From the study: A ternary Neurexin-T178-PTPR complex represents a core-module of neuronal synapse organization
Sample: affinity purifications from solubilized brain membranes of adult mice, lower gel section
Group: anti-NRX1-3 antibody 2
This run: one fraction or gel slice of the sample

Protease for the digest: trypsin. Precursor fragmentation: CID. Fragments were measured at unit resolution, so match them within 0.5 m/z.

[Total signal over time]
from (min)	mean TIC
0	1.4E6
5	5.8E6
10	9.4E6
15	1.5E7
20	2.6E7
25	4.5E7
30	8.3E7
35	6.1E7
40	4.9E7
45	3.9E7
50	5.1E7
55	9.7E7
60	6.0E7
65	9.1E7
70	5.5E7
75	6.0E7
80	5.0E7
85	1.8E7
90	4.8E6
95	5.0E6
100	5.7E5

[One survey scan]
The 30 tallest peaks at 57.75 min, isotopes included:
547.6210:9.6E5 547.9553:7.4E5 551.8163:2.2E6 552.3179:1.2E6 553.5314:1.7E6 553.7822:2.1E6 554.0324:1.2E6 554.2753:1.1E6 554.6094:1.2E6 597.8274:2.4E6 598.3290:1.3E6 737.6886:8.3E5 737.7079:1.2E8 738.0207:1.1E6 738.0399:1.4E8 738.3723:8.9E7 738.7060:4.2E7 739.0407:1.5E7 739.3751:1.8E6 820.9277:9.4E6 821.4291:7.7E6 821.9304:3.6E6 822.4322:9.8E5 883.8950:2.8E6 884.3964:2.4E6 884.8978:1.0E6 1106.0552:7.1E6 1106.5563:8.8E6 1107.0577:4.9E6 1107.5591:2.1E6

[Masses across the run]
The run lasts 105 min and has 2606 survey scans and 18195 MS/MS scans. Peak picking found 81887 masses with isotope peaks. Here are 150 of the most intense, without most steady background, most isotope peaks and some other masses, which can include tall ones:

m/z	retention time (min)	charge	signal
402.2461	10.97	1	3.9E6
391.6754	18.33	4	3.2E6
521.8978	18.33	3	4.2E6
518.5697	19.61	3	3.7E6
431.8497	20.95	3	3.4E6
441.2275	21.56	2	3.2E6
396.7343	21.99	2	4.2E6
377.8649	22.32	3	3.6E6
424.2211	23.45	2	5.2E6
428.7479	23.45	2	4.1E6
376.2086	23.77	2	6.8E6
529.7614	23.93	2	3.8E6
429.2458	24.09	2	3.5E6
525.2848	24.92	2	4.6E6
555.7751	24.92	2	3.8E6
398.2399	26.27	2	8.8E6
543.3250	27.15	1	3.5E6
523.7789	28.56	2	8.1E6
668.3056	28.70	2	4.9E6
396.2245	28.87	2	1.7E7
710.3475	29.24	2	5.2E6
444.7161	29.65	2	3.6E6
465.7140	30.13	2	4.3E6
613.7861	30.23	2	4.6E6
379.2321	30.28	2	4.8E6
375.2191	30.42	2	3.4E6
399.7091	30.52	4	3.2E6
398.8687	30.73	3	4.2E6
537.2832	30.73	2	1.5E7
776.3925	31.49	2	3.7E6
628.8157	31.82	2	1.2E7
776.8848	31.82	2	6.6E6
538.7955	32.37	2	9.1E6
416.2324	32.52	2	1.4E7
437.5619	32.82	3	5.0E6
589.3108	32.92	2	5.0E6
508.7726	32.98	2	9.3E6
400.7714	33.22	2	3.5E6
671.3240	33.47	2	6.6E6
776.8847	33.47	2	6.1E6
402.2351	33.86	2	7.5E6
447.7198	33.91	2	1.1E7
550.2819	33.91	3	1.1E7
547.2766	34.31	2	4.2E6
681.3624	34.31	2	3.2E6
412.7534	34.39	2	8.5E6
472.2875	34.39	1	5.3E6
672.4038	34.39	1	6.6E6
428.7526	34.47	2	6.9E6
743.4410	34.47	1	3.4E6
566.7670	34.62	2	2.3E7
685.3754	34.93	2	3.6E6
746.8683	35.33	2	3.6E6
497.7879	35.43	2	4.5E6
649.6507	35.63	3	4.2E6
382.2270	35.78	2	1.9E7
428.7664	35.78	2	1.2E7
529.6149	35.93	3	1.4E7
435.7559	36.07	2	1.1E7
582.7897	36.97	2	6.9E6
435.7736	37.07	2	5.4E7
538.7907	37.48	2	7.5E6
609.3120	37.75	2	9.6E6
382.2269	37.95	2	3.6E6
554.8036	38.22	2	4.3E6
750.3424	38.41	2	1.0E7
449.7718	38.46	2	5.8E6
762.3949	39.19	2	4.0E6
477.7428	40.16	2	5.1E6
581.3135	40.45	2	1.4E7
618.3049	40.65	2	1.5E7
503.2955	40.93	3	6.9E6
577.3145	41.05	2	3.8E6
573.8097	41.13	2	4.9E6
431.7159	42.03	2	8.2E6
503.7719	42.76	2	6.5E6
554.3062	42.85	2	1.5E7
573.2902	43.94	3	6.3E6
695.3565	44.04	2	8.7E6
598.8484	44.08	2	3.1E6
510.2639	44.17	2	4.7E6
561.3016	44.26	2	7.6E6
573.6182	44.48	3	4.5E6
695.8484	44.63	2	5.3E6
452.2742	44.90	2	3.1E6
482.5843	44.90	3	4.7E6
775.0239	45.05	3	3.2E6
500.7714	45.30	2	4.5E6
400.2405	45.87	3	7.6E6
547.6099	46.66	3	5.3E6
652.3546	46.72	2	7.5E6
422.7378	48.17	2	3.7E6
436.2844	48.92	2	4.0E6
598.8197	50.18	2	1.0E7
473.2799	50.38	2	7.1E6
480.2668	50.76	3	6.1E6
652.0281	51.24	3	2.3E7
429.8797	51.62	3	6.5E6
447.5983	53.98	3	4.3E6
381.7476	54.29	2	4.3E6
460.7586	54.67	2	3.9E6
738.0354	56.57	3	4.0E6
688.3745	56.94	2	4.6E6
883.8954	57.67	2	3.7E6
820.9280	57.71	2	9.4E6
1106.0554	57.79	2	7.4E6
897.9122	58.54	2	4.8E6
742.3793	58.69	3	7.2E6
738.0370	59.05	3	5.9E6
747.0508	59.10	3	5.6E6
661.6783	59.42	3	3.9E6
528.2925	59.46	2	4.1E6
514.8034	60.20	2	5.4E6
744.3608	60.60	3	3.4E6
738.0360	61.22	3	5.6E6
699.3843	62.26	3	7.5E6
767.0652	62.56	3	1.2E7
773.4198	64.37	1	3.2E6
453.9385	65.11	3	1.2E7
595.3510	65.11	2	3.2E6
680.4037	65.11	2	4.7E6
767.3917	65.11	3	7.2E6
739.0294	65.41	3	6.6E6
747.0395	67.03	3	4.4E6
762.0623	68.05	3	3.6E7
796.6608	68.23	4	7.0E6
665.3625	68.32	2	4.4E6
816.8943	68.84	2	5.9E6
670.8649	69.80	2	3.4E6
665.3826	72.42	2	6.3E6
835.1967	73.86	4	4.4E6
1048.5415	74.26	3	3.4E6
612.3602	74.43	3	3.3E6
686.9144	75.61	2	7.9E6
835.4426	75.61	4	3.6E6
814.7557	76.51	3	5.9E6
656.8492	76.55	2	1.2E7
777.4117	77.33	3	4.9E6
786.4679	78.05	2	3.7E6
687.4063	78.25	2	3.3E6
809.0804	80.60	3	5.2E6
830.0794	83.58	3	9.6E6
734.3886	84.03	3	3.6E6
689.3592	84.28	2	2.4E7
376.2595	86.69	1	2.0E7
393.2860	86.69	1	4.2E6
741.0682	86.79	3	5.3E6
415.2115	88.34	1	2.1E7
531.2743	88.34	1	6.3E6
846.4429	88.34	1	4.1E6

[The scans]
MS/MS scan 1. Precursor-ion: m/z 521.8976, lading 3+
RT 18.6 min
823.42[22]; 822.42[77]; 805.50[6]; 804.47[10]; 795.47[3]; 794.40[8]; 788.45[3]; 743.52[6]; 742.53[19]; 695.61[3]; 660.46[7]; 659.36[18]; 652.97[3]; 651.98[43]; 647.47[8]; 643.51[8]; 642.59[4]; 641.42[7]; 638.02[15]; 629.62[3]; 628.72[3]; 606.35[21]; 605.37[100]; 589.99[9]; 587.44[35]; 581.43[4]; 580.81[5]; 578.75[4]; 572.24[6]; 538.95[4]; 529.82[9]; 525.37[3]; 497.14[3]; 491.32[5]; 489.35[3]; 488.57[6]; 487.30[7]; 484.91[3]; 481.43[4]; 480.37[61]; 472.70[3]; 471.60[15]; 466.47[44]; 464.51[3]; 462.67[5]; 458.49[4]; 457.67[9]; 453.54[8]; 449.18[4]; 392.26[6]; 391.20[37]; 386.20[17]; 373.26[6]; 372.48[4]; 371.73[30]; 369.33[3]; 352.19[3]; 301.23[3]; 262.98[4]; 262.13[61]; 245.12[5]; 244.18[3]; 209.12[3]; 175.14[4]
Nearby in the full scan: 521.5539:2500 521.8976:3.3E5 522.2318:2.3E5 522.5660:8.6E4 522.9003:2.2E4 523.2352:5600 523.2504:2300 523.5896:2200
What it could be:
* NRDEGSYHVDESR - 99%
From: Neurexin-1 (Nrxn1, Q9CS84)
What each peak is:
- 175.14: y1+
- 244.18: y2-H2O+
- 262.13: y2+
- 371.73: y6++
- 373.26: y3-H2O+
- 386.20: b3+
- 391.20: y3+
- 392.26: y3+ iso1
- 480.37: b8++
- 525.37: y9++
- 529.82: b9++
- 572.24: b5+
- 587.44: b10++
- 589.99: y10++
- 605.37: y5+
- 606.35: y5+ iso1
- 647.47: y11++
- 651.98: b11++
- 659.36: b6+
- 660.46: b6+ iso1
- 742.53: y6+
- 743.52: y6+ iso1
- 804.47: b7-H2O+
- 805.50: b7-H2O+ iso1
- 822.42: b7+
- 823.42: b7+ iso1

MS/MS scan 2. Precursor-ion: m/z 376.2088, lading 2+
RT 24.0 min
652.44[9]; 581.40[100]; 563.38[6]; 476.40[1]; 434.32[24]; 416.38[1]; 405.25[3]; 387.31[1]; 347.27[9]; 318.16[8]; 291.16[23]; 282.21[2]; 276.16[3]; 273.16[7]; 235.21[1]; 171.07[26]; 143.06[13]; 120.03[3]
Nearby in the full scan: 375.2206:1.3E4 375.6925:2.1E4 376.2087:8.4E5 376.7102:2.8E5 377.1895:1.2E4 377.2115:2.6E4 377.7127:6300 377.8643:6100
What it could be:
* VAFSATR - 99%
From: Cerebellin-2 (Cbln2, Q8BGU2)
What each peak is:
- 120.03: imm. F
- 143.06: a2+
- 171.07: b2+
- 276.16: y2+
- 282.21: y5-H2O++
- 291.16: y5++
- 318.16: b3+
- 347.27: y3+
- 387.31: b4-H2O+
- 405.25: b4+
- 416.38: y4-H2O+
- 434.32: y4+
- 476.40: b5+
- 563.38: y5-H2O+
- 581.40: y5+
- 652.44: y6+

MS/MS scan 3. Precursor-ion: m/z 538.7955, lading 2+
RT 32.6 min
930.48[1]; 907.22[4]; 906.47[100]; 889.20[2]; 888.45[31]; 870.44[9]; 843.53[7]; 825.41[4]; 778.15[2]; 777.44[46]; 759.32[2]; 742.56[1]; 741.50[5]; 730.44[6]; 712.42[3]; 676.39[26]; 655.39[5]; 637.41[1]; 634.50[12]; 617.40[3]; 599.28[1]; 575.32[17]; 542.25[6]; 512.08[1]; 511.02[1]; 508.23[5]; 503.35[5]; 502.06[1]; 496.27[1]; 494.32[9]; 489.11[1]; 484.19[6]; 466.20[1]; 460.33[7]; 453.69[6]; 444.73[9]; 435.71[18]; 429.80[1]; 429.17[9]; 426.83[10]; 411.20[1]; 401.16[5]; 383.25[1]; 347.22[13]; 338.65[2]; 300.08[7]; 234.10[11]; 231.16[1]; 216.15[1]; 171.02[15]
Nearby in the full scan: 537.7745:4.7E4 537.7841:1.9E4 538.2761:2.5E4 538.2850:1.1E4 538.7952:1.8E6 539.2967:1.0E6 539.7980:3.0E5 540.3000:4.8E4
What it could be:
* AVETTDIISK - 99%
From: Serine/threonine-protein phosphatase PGAM5, mitochondrial (Pgam5, Q8BX10)
What each peak is:
- 171.02: b2+
- 234.10: y2+
- 300.08: b3+
- 347.22: y3+
- 401.16: b4+
- 444.73: y8-H2O++
- 453.69: y8++
- 460.33: y4+
- 484.19: b5-H2O+
- 494.32: y9-H2O++
- 503.35: y9++
- 575.32: y5+
- 599.28: b6-H2O+
- 617.40: b6+
- 676.39: y6+
- 712.42: b7-H2O+
- 730.44: b7+
- 759.32: y7-H2O+
- 777.44: y7+
- 825.41: b8-H2O+
- 843.53: b8+
- 888.45: y8-H2O+
- 906.47: y8+
- 930.48: b9+

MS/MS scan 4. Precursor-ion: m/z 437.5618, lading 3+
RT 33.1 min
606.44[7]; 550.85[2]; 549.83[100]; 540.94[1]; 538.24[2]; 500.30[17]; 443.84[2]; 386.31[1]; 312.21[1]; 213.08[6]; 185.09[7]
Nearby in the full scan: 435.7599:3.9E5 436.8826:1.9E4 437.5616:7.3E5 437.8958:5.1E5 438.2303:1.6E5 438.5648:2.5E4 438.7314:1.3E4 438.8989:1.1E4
What it could be:
* VLVLDDTNHER - 99%
From: 2',3'-cyclic-nucleotide 3'-phosphodiesterase (Cnp, P16330)
What each peak is:
- 185.09: a2+
- 213.08: b2+
- 312.21: b3+
- 443.84: y7++
- 500.30: y8++
- 538.24: y4-NH3+
- 549.83: y9++
- 606.44: y10++

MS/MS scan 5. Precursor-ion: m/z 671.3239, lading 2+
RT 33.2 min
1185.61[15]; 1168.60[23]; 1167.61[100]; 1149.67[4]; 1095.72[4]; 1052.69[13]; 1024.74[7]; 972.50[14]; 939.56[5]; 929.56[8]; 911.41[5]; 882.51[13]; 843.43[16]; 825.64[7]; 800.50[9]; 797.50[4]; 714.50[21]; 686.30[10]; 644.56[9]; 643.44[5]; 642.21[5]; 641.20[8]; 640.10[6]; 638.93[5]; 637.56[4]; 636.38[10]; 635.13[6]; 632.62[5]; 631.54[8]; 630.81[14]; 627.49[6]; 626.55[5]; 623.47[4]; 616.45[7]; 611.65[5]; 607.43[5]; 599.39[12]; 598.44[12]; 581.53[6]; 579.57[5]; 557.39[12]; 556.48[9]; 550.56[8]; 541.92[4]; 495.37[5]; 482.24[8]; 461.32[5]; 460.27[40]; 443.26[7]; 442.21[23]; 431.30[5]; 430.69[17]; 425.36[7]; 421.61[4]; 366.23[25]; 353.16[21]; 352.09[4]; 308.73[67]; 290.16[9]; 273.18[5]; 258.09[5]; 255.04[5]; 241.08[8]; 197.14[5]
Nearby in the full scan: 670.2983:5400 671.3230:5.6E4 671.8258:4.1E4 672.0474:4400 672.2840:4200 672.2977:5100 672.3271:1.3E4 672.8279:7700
What it could be:
* [-17.0265]-QLQEEDRGIDR - 99%
From: Calcium uniporter protein, mitochondrial (Mcu, Q3UMR5)
What each peak is:
- 197.14: a2+
- 273.18: y2-NH3+
- 290.16: y2+
- 308.73: y5++
- 353.16: b3+
- 366.23: y6++
- 430.69: y7++
- 460.27: y4+
- 461.32: y4+ iso1
- 482.24: b4+
- 495.37: y8++
- 598.44: y5-H2O+
- 599.39: y5-NH3+
- 616.45: y5+
- 714.50: y6-NH3+
- 843.43: y7-NH3+
- 882.51: b7+
- 939.56: b8+
- 972.50: y8-NH3+
- 1052.69: b9+
- 1149.67: b10-H2O+
- 1167.61: b10+
- 1168.60: b10+ iso1

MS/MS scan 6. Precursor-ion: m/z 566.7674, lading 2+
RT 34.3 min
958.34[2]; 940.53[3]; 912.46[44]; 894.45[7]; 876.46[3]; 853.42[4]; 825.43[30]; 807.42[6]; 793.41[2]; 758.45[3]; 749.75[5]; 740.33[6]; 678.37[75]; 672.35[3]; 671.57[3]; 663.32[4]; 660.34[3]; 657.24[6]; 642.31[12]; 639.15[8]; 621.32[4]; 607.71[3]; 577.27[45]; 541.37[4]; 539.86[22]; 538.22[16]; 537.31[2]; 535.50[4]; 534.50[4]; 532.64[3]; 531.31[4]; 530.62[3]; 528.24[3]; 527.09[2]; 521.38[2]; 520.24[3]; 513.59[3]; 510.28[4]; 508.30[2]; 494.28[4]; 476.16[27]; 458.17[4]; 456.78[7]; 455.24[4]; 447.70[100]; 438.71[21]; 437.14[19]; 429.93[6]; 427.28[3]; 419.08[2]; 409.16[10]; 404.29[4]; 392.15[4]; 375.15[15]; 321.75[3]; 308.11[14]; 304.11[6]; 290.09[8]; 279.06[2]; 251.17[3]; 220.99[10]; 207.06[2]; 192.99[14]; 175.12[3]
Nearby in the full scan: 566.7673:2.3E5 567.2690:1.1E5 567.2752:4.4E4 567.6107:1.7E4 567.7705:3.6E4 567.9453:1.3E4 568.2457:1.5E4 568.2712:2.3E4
What it could be:
* GYSFTTTAER - 99%
From: Actin, cytoplasmic 2 (Actg1, P63260) (or a close relative)
What each peak is:
- 175.12: y1+
- 192.99: a2+
- 220.99: b2+
- 290.09: b3-H2O+
- 304.11: y2+
- 308.11: b3+
- 375.15: y3+
- 437.14: b4-H2O+
- 447.70: y8-H2O++
- 455.24: b4+
- 458.17: y4-H2O+
- 476.16: y4+
- 528.24: a5+
- 538.22: b5-H2O+ or y9++
- 577.27: y5+
- 639.15: b6-H2O+
- 657.24: b6+
- 660.34: y6-H2O+
- 678.37: y6+
- 740.33: b7-H2O+
- 758.45: b7+
- 807.42: y7-H2O+
- 825.43: y7+
- 894.45: y8-H2O+
- 912.46: y8+
- 958.34: b9+

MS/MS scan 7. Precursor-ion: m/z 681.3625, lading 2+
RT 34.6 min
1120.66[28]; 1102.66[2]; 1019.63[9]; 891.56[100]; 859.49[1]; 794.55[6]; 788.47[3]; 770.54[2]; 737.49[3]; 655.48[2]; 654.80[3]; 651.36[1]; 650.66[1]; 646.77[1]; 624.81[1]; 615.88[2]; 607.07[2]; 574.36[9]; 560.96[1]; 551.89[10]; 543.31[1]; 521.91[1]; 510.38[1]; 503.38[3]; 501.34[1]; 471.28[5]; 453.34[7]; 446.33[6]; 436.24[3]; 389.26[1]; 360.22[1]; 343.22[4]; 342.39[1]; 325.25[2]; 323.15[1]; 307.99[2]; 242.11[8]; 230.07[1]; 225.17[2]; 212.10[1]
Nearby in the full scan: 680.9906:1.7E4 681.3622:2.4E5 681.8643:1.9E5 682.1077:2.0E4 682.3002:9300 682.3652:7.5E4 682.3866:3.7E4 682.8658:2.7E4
What it could be:
* IQTQPGYANTLR - 99%
From: Solute carrier family 25 member 3 (Slc25a3, Q8VEM8)
What each peak is:
- 225.17: b2-NH3+
- 242.11: b2+
- 325.25: b3-H2O+
- 343.22: b3+
- 446.33: y8++
- 453.34: b4-H2O+
- 471.28: b4+
- 503.38: y4+
- 551.89: y10-H2O++
- 574.36: y5+
- 615.88: y11-H2O++
- 737.49: y6+
- 788.47: b7+
- 794.55: y7+
- 859.49: b8+
- 891.56: y8+
- 1019.63: y9+
- 1120.66: y10+

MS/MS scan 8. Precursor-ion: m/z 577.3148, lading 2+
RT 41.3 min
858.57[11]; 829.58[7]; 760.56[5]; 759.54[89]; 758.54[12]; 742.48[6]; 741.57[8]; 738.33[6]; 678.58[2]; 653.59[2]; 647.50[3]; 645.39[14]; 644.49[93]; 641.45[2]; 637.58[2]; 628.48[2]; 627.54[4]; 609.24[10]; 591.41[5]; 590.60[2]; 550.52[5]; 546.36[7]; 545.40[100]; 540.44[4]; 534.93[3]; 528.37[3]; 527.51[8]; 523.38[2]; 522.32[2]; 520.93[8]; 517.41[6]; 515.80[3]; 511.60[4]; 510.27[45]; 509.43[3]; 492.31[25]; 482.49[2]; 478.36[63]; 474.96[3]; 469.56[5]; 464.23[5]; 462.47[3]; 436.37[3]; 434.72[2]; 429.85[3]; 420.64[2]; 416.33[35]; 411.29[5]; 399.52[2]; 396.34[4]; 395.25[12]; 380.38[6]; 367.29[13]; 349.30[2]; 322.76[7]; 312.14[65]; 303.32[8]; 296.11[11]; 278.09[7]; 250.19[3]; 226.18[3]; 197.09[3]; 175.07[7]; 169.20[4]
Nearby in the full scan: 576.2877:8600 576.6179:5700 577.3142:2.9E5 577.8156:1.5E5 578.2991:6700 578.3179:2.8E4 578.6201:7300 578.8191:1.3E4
What it could be:
* [-17.0265]-QSPVDVELKR - 99%
From: Carbonic anhydrase-related protein 11 (Ca11, O70354)
What each peak is:
- 278.09: b3-H2O+
- 296.11: b3+
- 303.32: y2+
- 367.29: a4+
- 395.25: b4+
- 396.34: b4+ iso1
- 416.33: y3+
- 478.36: y8++
- 492.31: b5-H2O+
- 510.27: b5+
- 545.40: y4+
- 546.36: y4+ iso1
- 591.41: b6-H2O+
- 609.24: b6+
- 644.49: y5+
- 645.39: y5+ iso1
- 738.33: b7+
- 741.57: y6-H2O+
- 759.54: y6+
- 760.56: y6+ iso1
- 858.57: y7+

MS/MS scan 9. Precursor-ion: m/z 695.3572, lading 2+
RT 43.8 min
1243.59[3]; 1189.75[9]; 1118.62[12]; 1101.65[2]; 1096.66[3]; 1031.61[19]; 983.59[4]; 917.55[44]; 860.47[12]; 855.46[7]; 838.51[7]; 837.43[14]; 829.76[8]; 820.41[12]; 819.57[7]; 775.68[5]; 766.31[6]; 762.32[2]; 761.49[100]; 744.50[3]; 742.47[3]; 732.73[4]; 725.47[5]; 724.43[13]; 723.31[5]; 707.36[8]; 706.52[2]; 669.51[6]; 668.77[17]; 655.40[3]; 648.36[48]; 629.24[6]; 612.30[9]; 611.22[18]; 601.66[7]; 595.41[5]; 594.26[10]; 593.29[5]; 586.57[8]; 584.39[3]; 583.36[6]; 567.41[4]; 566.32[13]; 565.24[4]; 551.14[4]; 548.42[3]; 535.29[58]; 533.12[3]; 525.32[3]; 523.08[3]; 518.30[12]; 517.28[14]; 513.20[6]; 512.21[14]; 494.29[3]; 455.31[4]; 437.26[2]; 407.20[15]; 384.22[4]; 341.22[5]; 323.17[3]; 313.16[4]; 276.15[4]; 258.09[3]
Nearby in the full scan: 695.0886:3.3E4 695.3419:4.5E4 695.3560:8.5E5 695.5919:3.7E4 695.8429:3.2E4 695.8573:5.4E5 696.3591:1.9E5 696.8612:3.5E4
What it could be:
* EAASNGVLIQMEK - 99%
From: Cerebellin-1 (Cbln1, Q9R171)
What each peak is:
- 258.09: y2-H2O+
- 276.15: y2+
- 341.22: b4-H2O+
- 407.20: y3+
- 455.31: b5-H2O+
- 512.21: b6-H2O+
- 517.28: y4-H2O+
- 535.29: y4+
- 586.57: y11-H2O++
- 611.22: b7-H2O+
- 629.24: b7+
- 648.36: y5+
- 724.43: b8-H2O+
- 742.47: b8+
- 744.50: y6-NH3+
- 761.49: y6+
- 762.32: y6+ iso1
- 837.43: b9-H2O+
- 855.46: b9+
- 860.47: y7+
- 917.55: y8+
- 983.59: b10+
- 1031.61: y9+
- 1096.66: b11-H2O+
- 1101.65: y10-NH3+
- 1118.62: y10+
- 1189.75: y11+
- 1243.59: b12+

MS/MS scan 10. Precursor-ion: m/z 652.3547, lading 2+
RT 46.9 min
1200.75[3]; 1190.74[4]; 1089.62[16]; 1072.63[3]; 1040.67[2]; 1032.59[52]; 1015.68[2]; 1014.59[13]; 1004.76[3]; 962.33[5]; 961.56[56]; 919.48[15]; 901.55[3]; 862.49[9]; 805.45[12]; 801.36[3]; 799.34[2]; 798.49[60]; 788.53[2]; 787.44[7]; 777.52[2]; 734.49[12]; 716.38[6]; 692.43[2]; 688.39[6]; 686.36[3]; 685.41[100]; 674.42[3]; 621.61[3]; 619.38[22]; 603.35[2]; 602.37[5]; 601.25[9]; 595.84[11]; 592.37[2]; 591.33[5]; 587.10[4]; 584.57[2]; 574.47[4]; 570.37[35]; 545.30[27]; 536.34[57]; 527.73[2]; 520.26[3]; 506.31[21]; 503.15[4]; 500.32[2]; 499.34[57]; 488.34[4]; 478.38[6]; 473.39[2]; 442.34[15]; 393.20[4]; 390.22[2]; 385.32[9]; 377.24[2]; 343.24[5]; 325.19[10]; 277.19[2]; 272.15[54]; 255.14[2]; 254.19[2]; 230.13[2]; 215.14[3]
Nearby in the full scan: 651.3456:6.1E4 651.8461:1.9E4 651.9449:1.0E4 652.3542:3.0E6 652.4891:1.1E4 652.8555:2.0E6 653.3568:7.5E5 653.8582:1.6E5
What it could be:
* ITQYLDAGGIPR - 99%
From: Calcium/calmodulin-dependent protein kinase type II subunit alpha (Camk2a, P11798)
What each peak is:
- 215.14: b2+
- 254.19: y2-H2O+
- 272.15: y2+
- 325.19: b3-H2O+
- 343.24: b3+
- 385.32: y3+
- 442.34: y4+
- 478.38: a4+
- 488.34: b4-H2O+
- 499.34: y5+
- 500.32: y5+ iso1
- 506.31: b4+
- 536.34: y10-H2O++
- 545.30: y10++
- 570.37: y6+
- 591.33: a5+
- 595.84: y11++
- 601.25: b5-H2O+
- 619.38: b5+
- 685.41: y7+
- 686.36: y7+ iso1
- 716.38: b6-H2O+
- 734.49: b6+
- 787.44: b7-H2O+
- 798.49: y8+
- 799.34: y8+ iso1
- 805.45: b7+
- 862.49: b8+
- 901.55: b9-H2O+
- 919.48: b9+
- 961.56: y9+
- 1014.59: b10-H2O+
- 1032.59: b10+
- 1072.63: y10-NH3+
- 1089.62: y10+
- 1190.74: y11+

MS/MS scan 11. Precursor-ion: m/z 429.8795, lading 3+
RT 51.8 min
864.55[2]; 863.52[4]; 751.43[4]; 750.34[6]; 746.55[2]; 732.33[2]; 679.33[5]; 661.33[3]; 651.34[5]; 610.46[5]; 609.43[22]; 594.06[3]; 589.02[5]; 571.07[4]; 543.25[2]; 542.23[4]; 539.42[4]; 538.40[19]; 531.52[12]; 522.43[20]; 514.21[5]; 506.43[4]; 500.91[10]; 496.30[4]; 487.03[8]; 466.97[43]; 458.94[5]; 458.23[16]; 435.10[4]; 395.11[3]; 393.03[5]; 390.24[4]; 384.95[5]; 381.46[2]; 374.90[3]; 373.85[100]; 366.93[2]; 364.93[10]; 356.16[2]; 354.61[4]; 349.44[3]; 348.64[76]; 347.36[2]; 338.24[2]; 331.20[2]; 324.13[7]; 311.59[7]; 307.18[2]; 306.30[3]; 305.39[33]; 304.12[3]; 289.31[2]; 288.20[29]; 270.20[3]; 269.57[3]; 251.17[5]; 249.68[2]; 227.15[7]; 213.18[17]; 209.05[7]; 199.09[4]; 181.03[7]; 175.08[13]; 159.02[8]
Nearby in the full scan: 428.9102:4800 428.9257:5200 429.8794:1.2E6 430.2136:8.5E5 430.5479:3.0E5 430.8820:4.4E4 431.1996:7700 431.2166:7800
What it could be:
* [-17.0265]-QDEWHALHLR - 99%
From: Transmembrane protein 178B (Tmem178b, A0A5F8MQ13)
What each peak is:
- 159.02: imm. W
- 175.08: y1+
- 199.09: a2+
- 209.05: b2-H2O+
- 213.18: y3++
- 227.15: b2+
- 288.20: y2+
- 305.39: y5++
- 356.16: b3+
- 373.85: y6++
- 466.97: y7++
- 500.91: b8++
- 522.43: y8-H2O++
- 531.52: y8++
- 538.40: y4+
- 539.42: y4+ iso1
- 542.23: b4+
- 543.25: b4+ iso1
- 589.02: y9++
- 609.43: y5+
- 610.46: y5+ iso1
- 661.33: b5-H2O+
- 679.33: b5+
- 732.33: b6-H2O+
- 746.55: y6+
- 750.34: b6+
- 751.43: b6+ iso1
- 863.52: b7+
- 864.55: b7+ iso1

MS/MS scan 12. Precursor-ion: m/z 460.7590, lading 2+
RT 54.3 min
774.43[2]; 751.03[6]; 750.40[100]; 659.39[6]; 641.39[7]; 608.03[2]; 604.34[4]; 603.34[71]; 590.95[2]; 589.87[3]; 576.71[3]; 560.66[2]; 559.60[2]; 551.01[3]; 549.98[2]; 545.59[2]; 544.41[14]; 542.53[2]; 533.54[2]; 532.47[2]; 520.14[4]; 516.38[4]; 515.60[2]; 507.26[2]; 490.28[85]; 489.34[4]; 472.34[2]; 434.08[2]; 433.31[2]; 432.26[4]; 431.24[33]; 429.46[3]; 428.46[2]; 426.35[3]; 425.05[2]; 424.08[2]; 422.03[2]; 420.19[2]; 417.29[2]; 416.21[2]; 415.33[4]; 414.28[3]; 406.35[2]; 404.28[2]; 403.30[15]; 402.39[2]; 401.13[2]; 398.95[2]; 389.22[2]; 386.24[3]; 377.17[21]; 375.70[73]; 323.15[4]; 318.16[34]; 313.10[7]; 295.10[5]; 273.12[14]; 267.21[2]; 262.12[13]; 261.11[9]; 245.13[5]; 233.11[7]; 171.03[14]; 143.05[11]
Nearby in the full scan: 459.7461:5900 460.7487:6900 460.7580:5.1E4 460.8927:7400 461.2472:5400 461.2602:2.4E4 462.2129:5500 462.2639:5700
What it could be:
* GLFIIDDK - 75%
* GLFLIDDK - 25%
From: Peroxiredoxin-1 (Prdx1, P35700) (or a close relative)
What each peak is for the leading candidate:
- 143.05: a2+
- 171.03: b2+
- 245.13: y2-NH3+
- 262.12: y2+
- 318.16: b3+
- 375.70: y6++
- 377.17: y3+
- 403.30: a4+
- 431.24: b4+
- 472.34: y4-H2O+
- 490.28: y4+
- 516.38: a5+
- 544.41: b5+
- 545.59: b5+ iso1
- 603.34: y5+
- 604.34: y5+ iso1
- 641.39: b6-H2O+
- 659.39: b6+
- 750.40: y6+
- 774.43: b7+

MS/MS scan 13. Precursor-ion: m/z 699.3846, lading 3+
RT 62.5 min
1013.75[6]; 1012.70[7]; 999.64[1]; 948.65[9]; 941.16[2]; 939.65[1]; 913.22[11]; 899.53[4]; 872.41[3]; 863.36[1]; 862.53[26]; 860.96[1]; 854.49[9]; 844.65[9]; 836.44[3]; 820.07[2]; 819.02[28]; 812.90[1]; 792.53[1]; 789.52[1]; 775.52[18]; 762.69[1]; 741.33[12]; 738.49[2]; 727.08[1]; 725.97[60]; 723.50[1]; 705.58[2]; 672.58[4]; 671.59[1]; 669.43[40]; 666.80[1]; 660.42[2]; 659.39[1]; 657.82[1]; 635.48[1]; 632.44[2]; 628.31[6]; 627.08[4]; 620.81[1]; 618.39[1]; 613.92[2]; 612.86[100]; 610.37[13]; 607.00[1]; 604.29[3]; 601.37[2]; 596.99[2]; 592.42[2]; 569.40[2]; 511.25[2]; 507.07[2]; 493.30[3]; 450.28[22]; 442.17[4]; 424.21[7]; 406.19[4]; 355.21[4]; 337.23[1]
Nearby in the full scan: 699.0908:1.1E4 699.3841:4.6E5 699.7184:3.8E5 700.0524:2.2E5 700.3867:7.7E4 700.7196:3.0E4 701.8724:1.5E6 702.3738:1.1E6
What it could be:
* EAATSSVLLPLDPGDRVSLR - 99%
From: Cerebellin-3 (Cbln3, Q9JHG0)
What each peak is:
- 355.21: b4-H2O+
- 442.17: b5-H2O+
- 450.28: y8++
- 612.86: y11++
- 628.31: b7-H2O+
- 669.43: y12++
- 725.97: y13++
- 741.33: b8-H2O+
- 775.52: y14++
- 819.02: y15++
- 854.49: b9-H2O+
- 862.53: y16++
- 872.41: b9+
- 899.53: y8+
- 913.22: y17++
- 948.65: y18++

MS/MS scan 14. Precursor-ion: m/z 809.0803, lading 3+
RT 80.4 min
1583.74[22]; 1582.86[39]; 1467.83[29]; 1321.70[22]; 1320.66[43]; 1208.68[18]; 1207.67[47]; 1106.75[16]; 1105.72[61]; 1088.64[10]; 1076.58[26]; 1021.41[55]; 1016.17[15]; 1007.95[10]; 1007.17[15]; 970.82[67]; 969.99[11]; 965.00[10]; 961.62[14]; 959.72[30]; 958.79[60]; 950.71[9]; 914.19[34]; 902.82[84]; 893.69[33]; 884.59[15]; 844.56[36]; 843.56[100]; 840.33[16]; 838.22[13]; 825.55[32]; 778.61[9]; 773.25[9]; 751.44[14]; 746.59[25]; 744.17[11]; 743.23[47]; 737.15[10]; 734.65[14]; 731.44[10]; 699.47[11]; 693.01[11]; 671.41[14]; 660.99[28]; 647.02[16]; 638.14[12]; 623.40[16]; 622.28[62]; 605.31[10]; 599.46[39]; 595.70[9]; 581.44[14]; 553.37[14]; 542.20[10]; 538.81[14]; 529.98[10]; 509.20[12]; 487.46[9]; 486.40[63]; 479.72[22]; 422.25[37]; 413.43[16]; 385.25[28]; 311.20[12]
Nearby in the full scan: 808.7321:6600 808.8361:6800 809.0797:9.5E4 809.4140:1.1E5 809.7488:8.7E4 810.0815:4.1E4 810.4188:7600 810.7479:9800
What it could be:
* [-17.0265]-QSPVNIETSHMIFDPFLTPLR - 99%
From: Carbonic anhydrase-related protein 10 (Ca10, P61215)
What each peak is:
- 385.25: y3+
- 422.25: y7++
- 486.40: y4+
- 487.46: y4+ iso1
- 509.20: b5+
- 529.98: b10-H2O++
- 538.81: b10++
- 553.37: y9++ or y14-H2O+++
- 581.44: y5-H2O+
- 599.46: y5+
- 605.31: b6-NH3+
- 622.28: b6+
- 623.40: b6+ iso1
- 660.99: b12++
- 734.65: b13++
- 743.23: y19+++
- 746.59: y6+
- 751.44: b7+
- 778.61: y13-H2O++
- 825.55: y7-H2O+
- 838.22: y14++
- 840.33: b15++
- 843.56: y7+
- 844.56: y7+ iso1
- 893.69: y15-H2O++
- 902.82: y15++
- 914.19: b16++
- 958.79: y8+ or y16++
- 961.62: b17-H2O++
- 970.82: b17++
- 1007.17: y17-H2O++
- 1016.17: y17++
- 1021.41: b18++
- 1076.58: b10+
- 1088.64: y9-NH3+
- 1105.72: y9+
- 1106.75: y9+ iso1
- 1207.67: b11+
- 1208.68: b11+ iso1
- 1320.66: b12+
- 1321.70: b12+ iso1
- 1467.83: b13+
- 1582.86: b14+
- 1583.74: b14+ iso1

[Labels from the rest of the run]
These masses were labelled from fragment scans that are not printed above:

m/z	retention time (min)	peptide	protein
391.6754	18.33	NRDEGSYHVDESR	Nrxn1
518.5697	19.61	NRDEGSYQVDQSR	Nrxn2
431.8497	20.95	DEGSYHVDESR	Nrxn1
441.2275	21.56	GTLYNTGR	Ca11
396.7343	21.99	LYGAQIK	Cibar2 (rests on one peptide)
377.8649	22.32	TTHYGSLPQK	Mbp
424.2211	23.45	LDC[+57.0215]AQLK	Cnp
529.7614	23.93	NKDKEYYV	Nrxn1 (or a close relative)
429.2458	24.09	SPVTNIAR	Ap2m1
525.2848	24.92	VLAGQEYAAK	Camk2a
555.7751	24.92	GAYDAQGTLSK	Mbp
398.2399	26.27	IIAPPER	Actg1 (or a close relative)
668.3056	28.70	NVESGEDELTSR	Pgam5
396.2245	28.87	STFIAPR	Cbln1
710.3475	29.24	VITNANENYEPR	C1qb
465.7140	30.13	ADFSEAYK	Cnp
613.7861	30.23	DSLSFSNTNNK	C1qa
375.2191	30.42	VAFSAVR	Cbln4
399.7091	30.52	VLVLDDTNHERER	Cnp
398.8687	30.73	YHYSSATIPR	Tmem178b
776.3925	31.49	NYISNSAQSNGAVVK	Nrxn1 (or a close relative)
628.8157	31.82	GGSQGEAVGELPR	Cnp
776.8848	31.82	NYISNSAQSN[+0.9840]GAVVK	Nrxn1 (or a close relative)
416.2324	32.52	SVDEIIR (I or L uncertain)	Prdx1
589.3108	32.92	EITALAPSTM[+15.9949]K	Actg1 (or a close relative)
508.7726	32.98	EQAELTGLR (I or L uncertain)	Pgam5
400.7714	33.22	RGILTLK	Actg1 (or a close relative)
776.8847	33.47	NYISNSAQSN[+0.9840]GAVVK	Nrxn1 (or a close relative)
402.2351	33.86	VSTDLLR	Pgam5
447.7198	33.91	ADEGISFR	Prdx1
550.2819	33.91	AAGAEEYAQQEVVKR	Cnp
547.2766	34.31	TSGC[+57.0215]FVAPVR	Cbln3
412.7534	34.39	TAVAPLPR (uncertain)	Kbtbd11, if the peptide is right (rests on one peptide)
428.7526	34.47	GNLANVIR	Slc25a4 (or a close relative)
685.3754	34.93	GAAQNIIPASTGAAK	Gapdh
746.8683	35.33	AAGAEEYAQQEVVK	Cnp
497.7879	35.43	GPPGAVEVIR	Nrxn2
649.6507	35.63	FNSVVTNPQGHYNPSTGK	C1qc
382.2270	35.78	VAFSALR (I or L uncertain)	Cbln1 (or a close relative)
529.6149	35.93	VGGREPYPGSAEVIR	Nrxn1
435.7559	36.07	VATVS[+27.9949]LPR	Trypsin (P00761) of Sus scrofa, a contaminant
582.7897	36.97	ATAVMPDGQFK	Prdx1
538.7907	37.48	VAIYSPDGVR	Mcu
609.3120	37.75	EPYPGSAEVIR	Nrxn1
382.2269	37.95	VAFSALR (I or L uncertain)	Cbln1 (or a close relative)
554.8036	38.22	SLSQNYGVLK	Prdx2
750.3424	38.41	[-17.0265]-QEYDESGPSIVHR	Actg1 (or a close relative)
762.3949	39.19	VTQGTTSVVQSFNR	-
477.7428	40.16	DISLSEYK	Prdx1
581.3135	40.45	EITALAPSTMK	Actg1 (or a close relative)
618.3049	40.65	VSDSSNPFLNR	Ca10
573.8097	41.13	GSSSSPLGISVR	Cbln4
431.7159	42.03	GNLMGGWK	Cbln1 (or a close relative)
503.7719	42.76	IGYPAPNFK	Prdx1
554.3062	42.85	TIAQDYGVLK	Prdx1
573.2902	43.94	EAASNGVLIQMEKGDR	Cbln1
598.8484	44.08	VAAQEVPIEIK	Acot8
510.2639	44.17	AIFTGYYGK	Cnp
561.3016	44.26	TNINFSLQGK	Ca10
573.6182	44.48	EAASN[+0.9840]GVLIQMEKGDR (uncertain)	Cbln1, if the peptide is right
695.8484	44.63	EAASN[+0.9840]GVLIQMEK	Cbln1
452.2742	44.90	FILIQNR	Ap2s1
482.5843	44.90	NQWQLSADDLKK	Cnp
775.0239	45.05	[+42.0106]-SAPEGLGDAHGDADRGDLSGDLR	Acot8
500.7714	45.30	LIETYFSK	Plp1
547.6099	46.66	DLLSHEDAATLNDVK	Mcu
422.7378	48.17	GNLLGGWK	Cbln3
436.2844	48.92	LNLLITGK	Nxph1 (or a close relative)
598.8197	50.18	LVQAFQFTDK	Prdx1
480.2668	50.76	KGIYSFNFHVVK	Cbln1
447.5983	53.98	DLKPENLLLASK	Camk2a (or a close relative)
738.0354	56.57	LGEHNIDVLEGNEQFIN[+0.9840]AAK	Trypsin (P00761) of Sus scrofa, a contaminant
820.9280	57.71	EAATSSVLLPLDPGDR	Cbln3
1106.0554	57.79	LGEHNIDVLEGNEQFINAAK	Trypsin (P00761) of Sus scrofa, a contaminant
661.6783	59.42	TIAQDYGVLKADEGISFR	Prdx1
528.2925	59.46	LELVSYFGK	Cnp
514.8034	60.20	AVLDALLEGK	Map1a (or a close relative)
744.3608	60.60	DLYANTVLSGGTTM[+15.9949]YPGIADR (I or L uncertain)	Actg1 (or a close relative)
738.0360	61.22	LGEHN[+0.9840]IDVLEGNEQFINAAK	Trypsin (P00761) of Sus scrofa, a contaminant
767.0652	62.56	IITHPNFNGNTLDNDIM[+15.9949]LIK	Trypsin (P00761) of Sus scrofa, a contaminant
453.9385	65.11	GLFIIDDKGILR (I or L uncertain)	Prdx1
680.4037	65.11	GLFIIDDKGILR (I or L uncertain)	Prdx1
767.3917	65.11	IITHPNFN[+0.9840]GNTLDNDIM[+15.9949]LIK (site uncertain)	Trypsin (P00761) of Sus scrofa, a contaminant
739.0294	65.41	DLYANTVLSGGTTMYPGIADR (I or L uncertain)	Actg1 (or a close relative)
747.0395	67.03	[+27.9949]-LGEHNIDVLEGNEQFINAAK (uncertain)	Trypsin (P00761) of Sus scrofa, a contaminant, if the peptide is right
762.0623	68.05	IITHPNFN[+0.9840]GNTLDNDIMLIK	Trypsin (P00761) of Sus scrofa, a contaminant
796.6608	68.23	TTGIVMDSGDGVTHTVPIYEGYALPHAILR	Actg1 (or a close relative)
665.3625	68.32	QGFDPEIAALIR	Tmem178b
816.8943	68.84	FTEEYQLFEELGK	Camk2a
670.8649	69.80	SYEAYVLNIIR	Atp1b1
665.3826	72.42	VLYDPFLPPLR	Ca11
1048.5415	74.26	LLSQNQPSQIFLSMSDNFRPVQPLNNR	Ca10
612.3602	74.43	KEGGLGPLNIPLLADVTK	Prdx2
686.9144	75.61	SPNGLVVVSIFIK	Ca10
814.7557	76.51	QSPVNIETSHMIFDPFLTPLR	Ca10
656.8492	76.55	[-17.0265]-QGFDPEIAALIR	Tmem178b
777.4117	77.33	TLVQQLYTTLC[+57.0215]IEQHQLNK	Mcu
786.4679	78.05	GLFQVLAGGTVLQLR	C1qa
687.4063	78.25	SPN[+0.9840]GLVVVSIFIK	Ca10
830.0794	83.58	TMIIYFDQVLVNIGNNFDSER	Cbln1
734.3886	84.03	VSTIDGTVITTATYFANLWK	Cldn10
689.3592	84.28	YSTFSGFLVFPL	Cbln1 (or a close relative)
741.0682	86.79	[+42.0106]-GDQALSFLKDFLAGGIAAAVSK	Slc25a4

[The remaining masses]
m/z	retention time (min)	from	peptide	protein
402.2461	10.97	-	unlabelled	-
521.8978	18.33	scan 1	NRDEGSYHVDESR	Nrxn1
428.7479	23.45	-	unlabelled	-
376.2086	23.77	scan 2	VAFSATR	Cbln2
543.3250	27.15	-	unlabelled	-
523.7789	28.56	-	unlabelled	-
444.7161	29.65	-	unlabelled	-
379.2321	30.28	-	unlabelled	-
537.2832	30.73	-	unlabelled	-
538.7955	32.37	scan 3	AVETTDIISK	Pgam5
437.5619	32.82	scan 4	VLVLDDTNHER	Cnp
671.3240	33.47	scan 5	[-17.0265]-QLQEEDRGIDR	Mcu
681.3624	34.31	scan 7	IQTQPGYANTLR	Slc25a3
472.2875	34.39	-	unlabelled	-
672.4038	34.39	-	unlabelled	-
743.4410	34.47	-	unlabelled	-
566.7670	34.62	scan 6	GYSFTTTAER	Actg1 (or a close relative)
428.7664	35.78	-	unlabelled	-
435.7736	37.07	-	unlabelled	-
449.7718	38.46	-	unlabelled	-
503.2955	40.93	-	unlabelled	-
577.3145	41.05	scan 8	[-17.0265]-QSPVDVELKR	Ca11
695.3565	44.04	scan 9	EAASNGVLIQMEK	Cbln1
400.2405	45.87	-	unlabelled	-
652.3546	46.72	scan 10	ITQYLDAGGIPR	Camk2a
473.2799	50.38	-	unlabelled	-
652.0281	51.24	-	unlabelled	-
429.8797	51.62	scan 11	[-17.0265]-QDEWHALHLR	Tmem178b
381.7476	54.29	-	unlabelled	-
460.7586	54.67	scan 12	GLFIIDDK (I or L uncertain)	Prdx1 (or a close relative)
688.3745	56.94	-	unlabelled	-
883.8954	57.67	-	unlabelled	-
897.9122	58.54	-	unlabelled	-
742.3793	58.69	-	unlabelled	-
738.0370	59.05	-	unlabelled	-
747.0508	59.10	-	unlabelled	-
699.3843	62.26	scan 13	EAATSSVLLPLDPGDRVSLR	Cbln3
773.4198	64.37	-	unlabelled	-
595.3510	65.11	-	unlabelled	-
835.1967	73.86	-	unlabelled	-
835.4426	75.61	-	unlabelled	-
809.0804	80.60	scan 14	[-17.0265]-QSPVNIETSHMIFDPFLTPLR	Ca10
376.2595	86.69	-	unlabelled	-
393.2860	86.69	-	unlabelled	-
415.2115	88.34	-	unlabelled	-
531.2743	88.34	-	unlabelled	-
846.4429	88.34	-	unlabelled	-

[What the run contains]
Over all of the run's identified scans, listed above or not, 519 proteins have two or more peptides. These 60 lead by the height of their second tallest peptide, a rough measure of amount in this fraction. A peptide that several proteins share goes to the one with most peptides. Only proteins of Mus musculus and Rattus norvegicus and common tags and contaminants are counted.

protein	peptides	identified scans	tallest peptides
Trypsin (P00761, Sus scrofa), a common contaminant	33	368	1.2E8 1.1E8 8.8E7
Actin, cytoplasmic 2 (Actg1, P63260)	48	243	2.3E7 2.3E7 1.7E7
Cerebellin-1 (Cbln1, Q9R171)	25	199	2.4E7 1.9E7 1.7E7
Peroxiredoxin-1 (Prdx1, P35700)	28	122	1.5E7 1.4E7 1.3E7
2',3'-cyclic-nucleotide 3'-phosphodiesterase (Cnp, P16330)	47	156	1.2E7 1.1E7 7.3E6
Neurexin-1 (Nrxn1, Q9CS84)	73	407	1.4E7 9.6E6 6.6E6
Serine/threonine-protein phosphatase PGAM5, mitochondrial (Pgam5, Q8BX10)	28	117	9.3E6 9.1E6 7.5E6
Carbonic anhydrase-related protein 10 (Ca10, P61215)	28	156	1.5E7 7.9E6 7.6E6
Cerebellin-3 (Cbln3, Q9JHG0)	12	38	9.4E6 7.5E6 4.2E6
Calcium uniporter protein, mitochondrial (Mcu, Q3UMR5)	34	89	7.5E6 6.6E6 5.3E6
Transmembrane protein 178B (Tmem178b, A0A5F8MQ13)	15	51	1.2E7 6.5E6 4.2E6
Myelin basic protein (Mbp, P02688, Rattus norvegicus)	14	55	9.4E6 6.3E6 4.7E6
Calcium/calmodulin-dependent protein kinase type II subunit alpha (Camk2a, P11798)	35	92	7.5E6 5.9E6 4.6E6
ADP/ATP translocase 1 (Slc25a4, P48962)	33	77	6.9E6 5.3E6 4.1E6
Complement C1q subcomponent subunit B (C1qb, P14106)	9	21	6.9E6 5.2E6 3.0E6
Carbonic anhydrase-related protein 11 (Ca11, O70354)	16	43	6.3E6 3.8E6 3.2E6
Neurexin-2 (Nrxn2, E9Q7X7)	35	81	4.5E6 3.7E6 1.5E6
Complement C1q subcomponent subunit A (C1qa, P98086)	13	31	4.6E6 3.7E6 2.7E6
Cerebellin-4 (Cbln4, Q8BME9)	10	19	4.9E6 3.4E6 4.4E5
Peroxiredoxin-2 (Prdx2, Q61171)	14	43	4.3E6 3.3E6 2.9E6
Acyl-coenzyme A thioesterase 8 (Acot8, P58137)	16	34	3.2E6 3.1E6 1.3E6
Cerebellin-2 (Cbln2, Q8BGU2)	12	47	6.8E6 3.0E6 1.5E6
Myelin proteolipid protein (Plp1, P60202)	8	21	4.5E6 2.9E6 1.1E6
Gap junction beta-1 protein (Gjb1, P28230)	14	38	6.9E6 2.8E6 1.0E6
AP-2 complex subunit mu (Ap2m1, P84091)	34	86	3.5E6 2.7E6 2.2E6
ADP/ATP translocase 2 (Slc25a5, P51881)	17	34	3.7E6 2.6E6 2.4E6
Sodium/potassium-transporting ATPase subunit beta-1 (Atp1b1, P14094)	15	28	3.4E6 2.6E6 2.0E6
Neurexin-3 (Nrxn3, Q6P9K9)	43	124	2.6E6 2.4E6 1.5E6
Glyceraldehyde-3-phosphate dehydrogenase (Gapdh, P16858)	27	73	3.6E6 2.4E6 2.2E6
Complement C1q subcomponent subunit C (C1qc, Q02105)	8	24	4.2E6 2.4E6 2.4E6
Claudin-10 (Cldn10, Q9Z0S6)	11	51	3.6E6 2.3E6 1.3E6
Tubulin alpha-1A chain (Tuba1a, P68369) (or a close relative)	25	73	2.8E6 2.1E6 1.5E6
Cell adhesion molecule 3 (Cadm3, Q99N28)	23	53	2.1E6 2.0E6 1.8E6
Solute carrier family 25 member 3 (Slc25a3, Q8VEM8)	21	48	3.2E6 2.0E6 1.5E6
Microtubule-associated protein 1A (Map1a, Q9QYR6)	10	20	5.4E6 1.9E6 6.4E5
Neurexophilin-1 (Nxph1, Q61200)	10	41	4.0E6 1.5E6 9.3E5
Tubulin beta-2A chain (Tubb2a, Q7TMM9)	30	102	2.0E6 1.4E6 1.1E6
Alpha-S1-casein (CSN1S1, P02662, Bos taurus), a common contaminant	8	13	1.8E6 1.4E6 2.2E5
Integral membrane protein 2B (Itm2b, O89051)	15	21	1.7E6 1.3E6 5.3E5
Ubiquitin-ribosomal protein eS31 fusion protein (Rps27a, P62983) (or a close relative)	4	16	1.4E6 1.3E6 2.8E5
26S proteasome regulatory subunit 7 (Psmc2, P46471)	42	67	1.5E6 1.2E6 1.1E6
Transmembrane protein 178A (Tmem178a, Q9CZ16)	13	23	1.6E6 1.2E6 1.1E6
Neurexophilin-3 (Nxph3, Q91VX5)	11	33	2.1E6 1.1E6 6.9E5
Endonuclease G, mitochondrial (Endog, O08600)	15	26	1.5E6 1.1E6 9.1E5
F-actin-capping protein subunit alpha-2 (Capza2, P47754)	17	25	1.8E6 1.1E6 7.2E5
Phospholipid phosphatase-related protein type 1 (Plppr1, Q8BFZ2)	4	6	1.1E6 1.1E6 4.4E4
26S proteasome regulatory subunit 8 (Psmc5, P62196)	26	48	1.1E6 1.0E6 9.3E5
26S proteasome regulatory subunit 10B (Psmc6, P62334)	28	46	1.1E6 1.0E6 9.6E5
Non-selective voltage-gated ion channel VDAC1 (Vdac1, Q60932)	18	30	1.1E6 1.0E6 1.0E6
Integral membrane protein 2C (Itm2c, Q91VK4)	15	23	2.7E6 1.0E6 5.0E5
Trifunctional enzyme subunit beta, mitochondrial (Hadhb, Q99JY0)	25	37	1.1E6 9.7E5 7.5E5
ATP synthase F(1) complex subunit gamma, mitochondrial (Atp5f1c, Q91VR2)	12	19	1.1E6 9.7E5 5.6E5
AP-2 complex subunit sigma (Ap2s1, P62743)	5	15	3.1E6 9.2E5 5.7E5
26S proteasome regulatory subunit 6B (Psmc4, P54775)	28	51	1.3E6 9.0E5 7.9E5
Guanine nucleotide-binding protein G(o) subunit alpha (Gnao1, P18872)	16	29	1.3E6 8.5E5 8.0E5
Casein kinase II subunit alpha (Csnk2a1, Q60737)	14	20	9.8E5 8.4E5 5.0E5
Gap junction delta-2 protein (Gjd2, O54851)	19	33	1.7E6 8.1E5 8.1E5
Mitochondrial 2-oxoglutarate/malate carrier protein (Slc25a11, Q9CR62)	17	31	1.0E6 7.9E5 7.6E5
Synaptophysin (Syp, Q62277)	6	11	1.1E6 7.6E5 2.5E5
Receptor-type tyrosine-protein phosphatase delta (Ptprd, Q64487)	55	100	1.1E6 7.3E5 5.9E5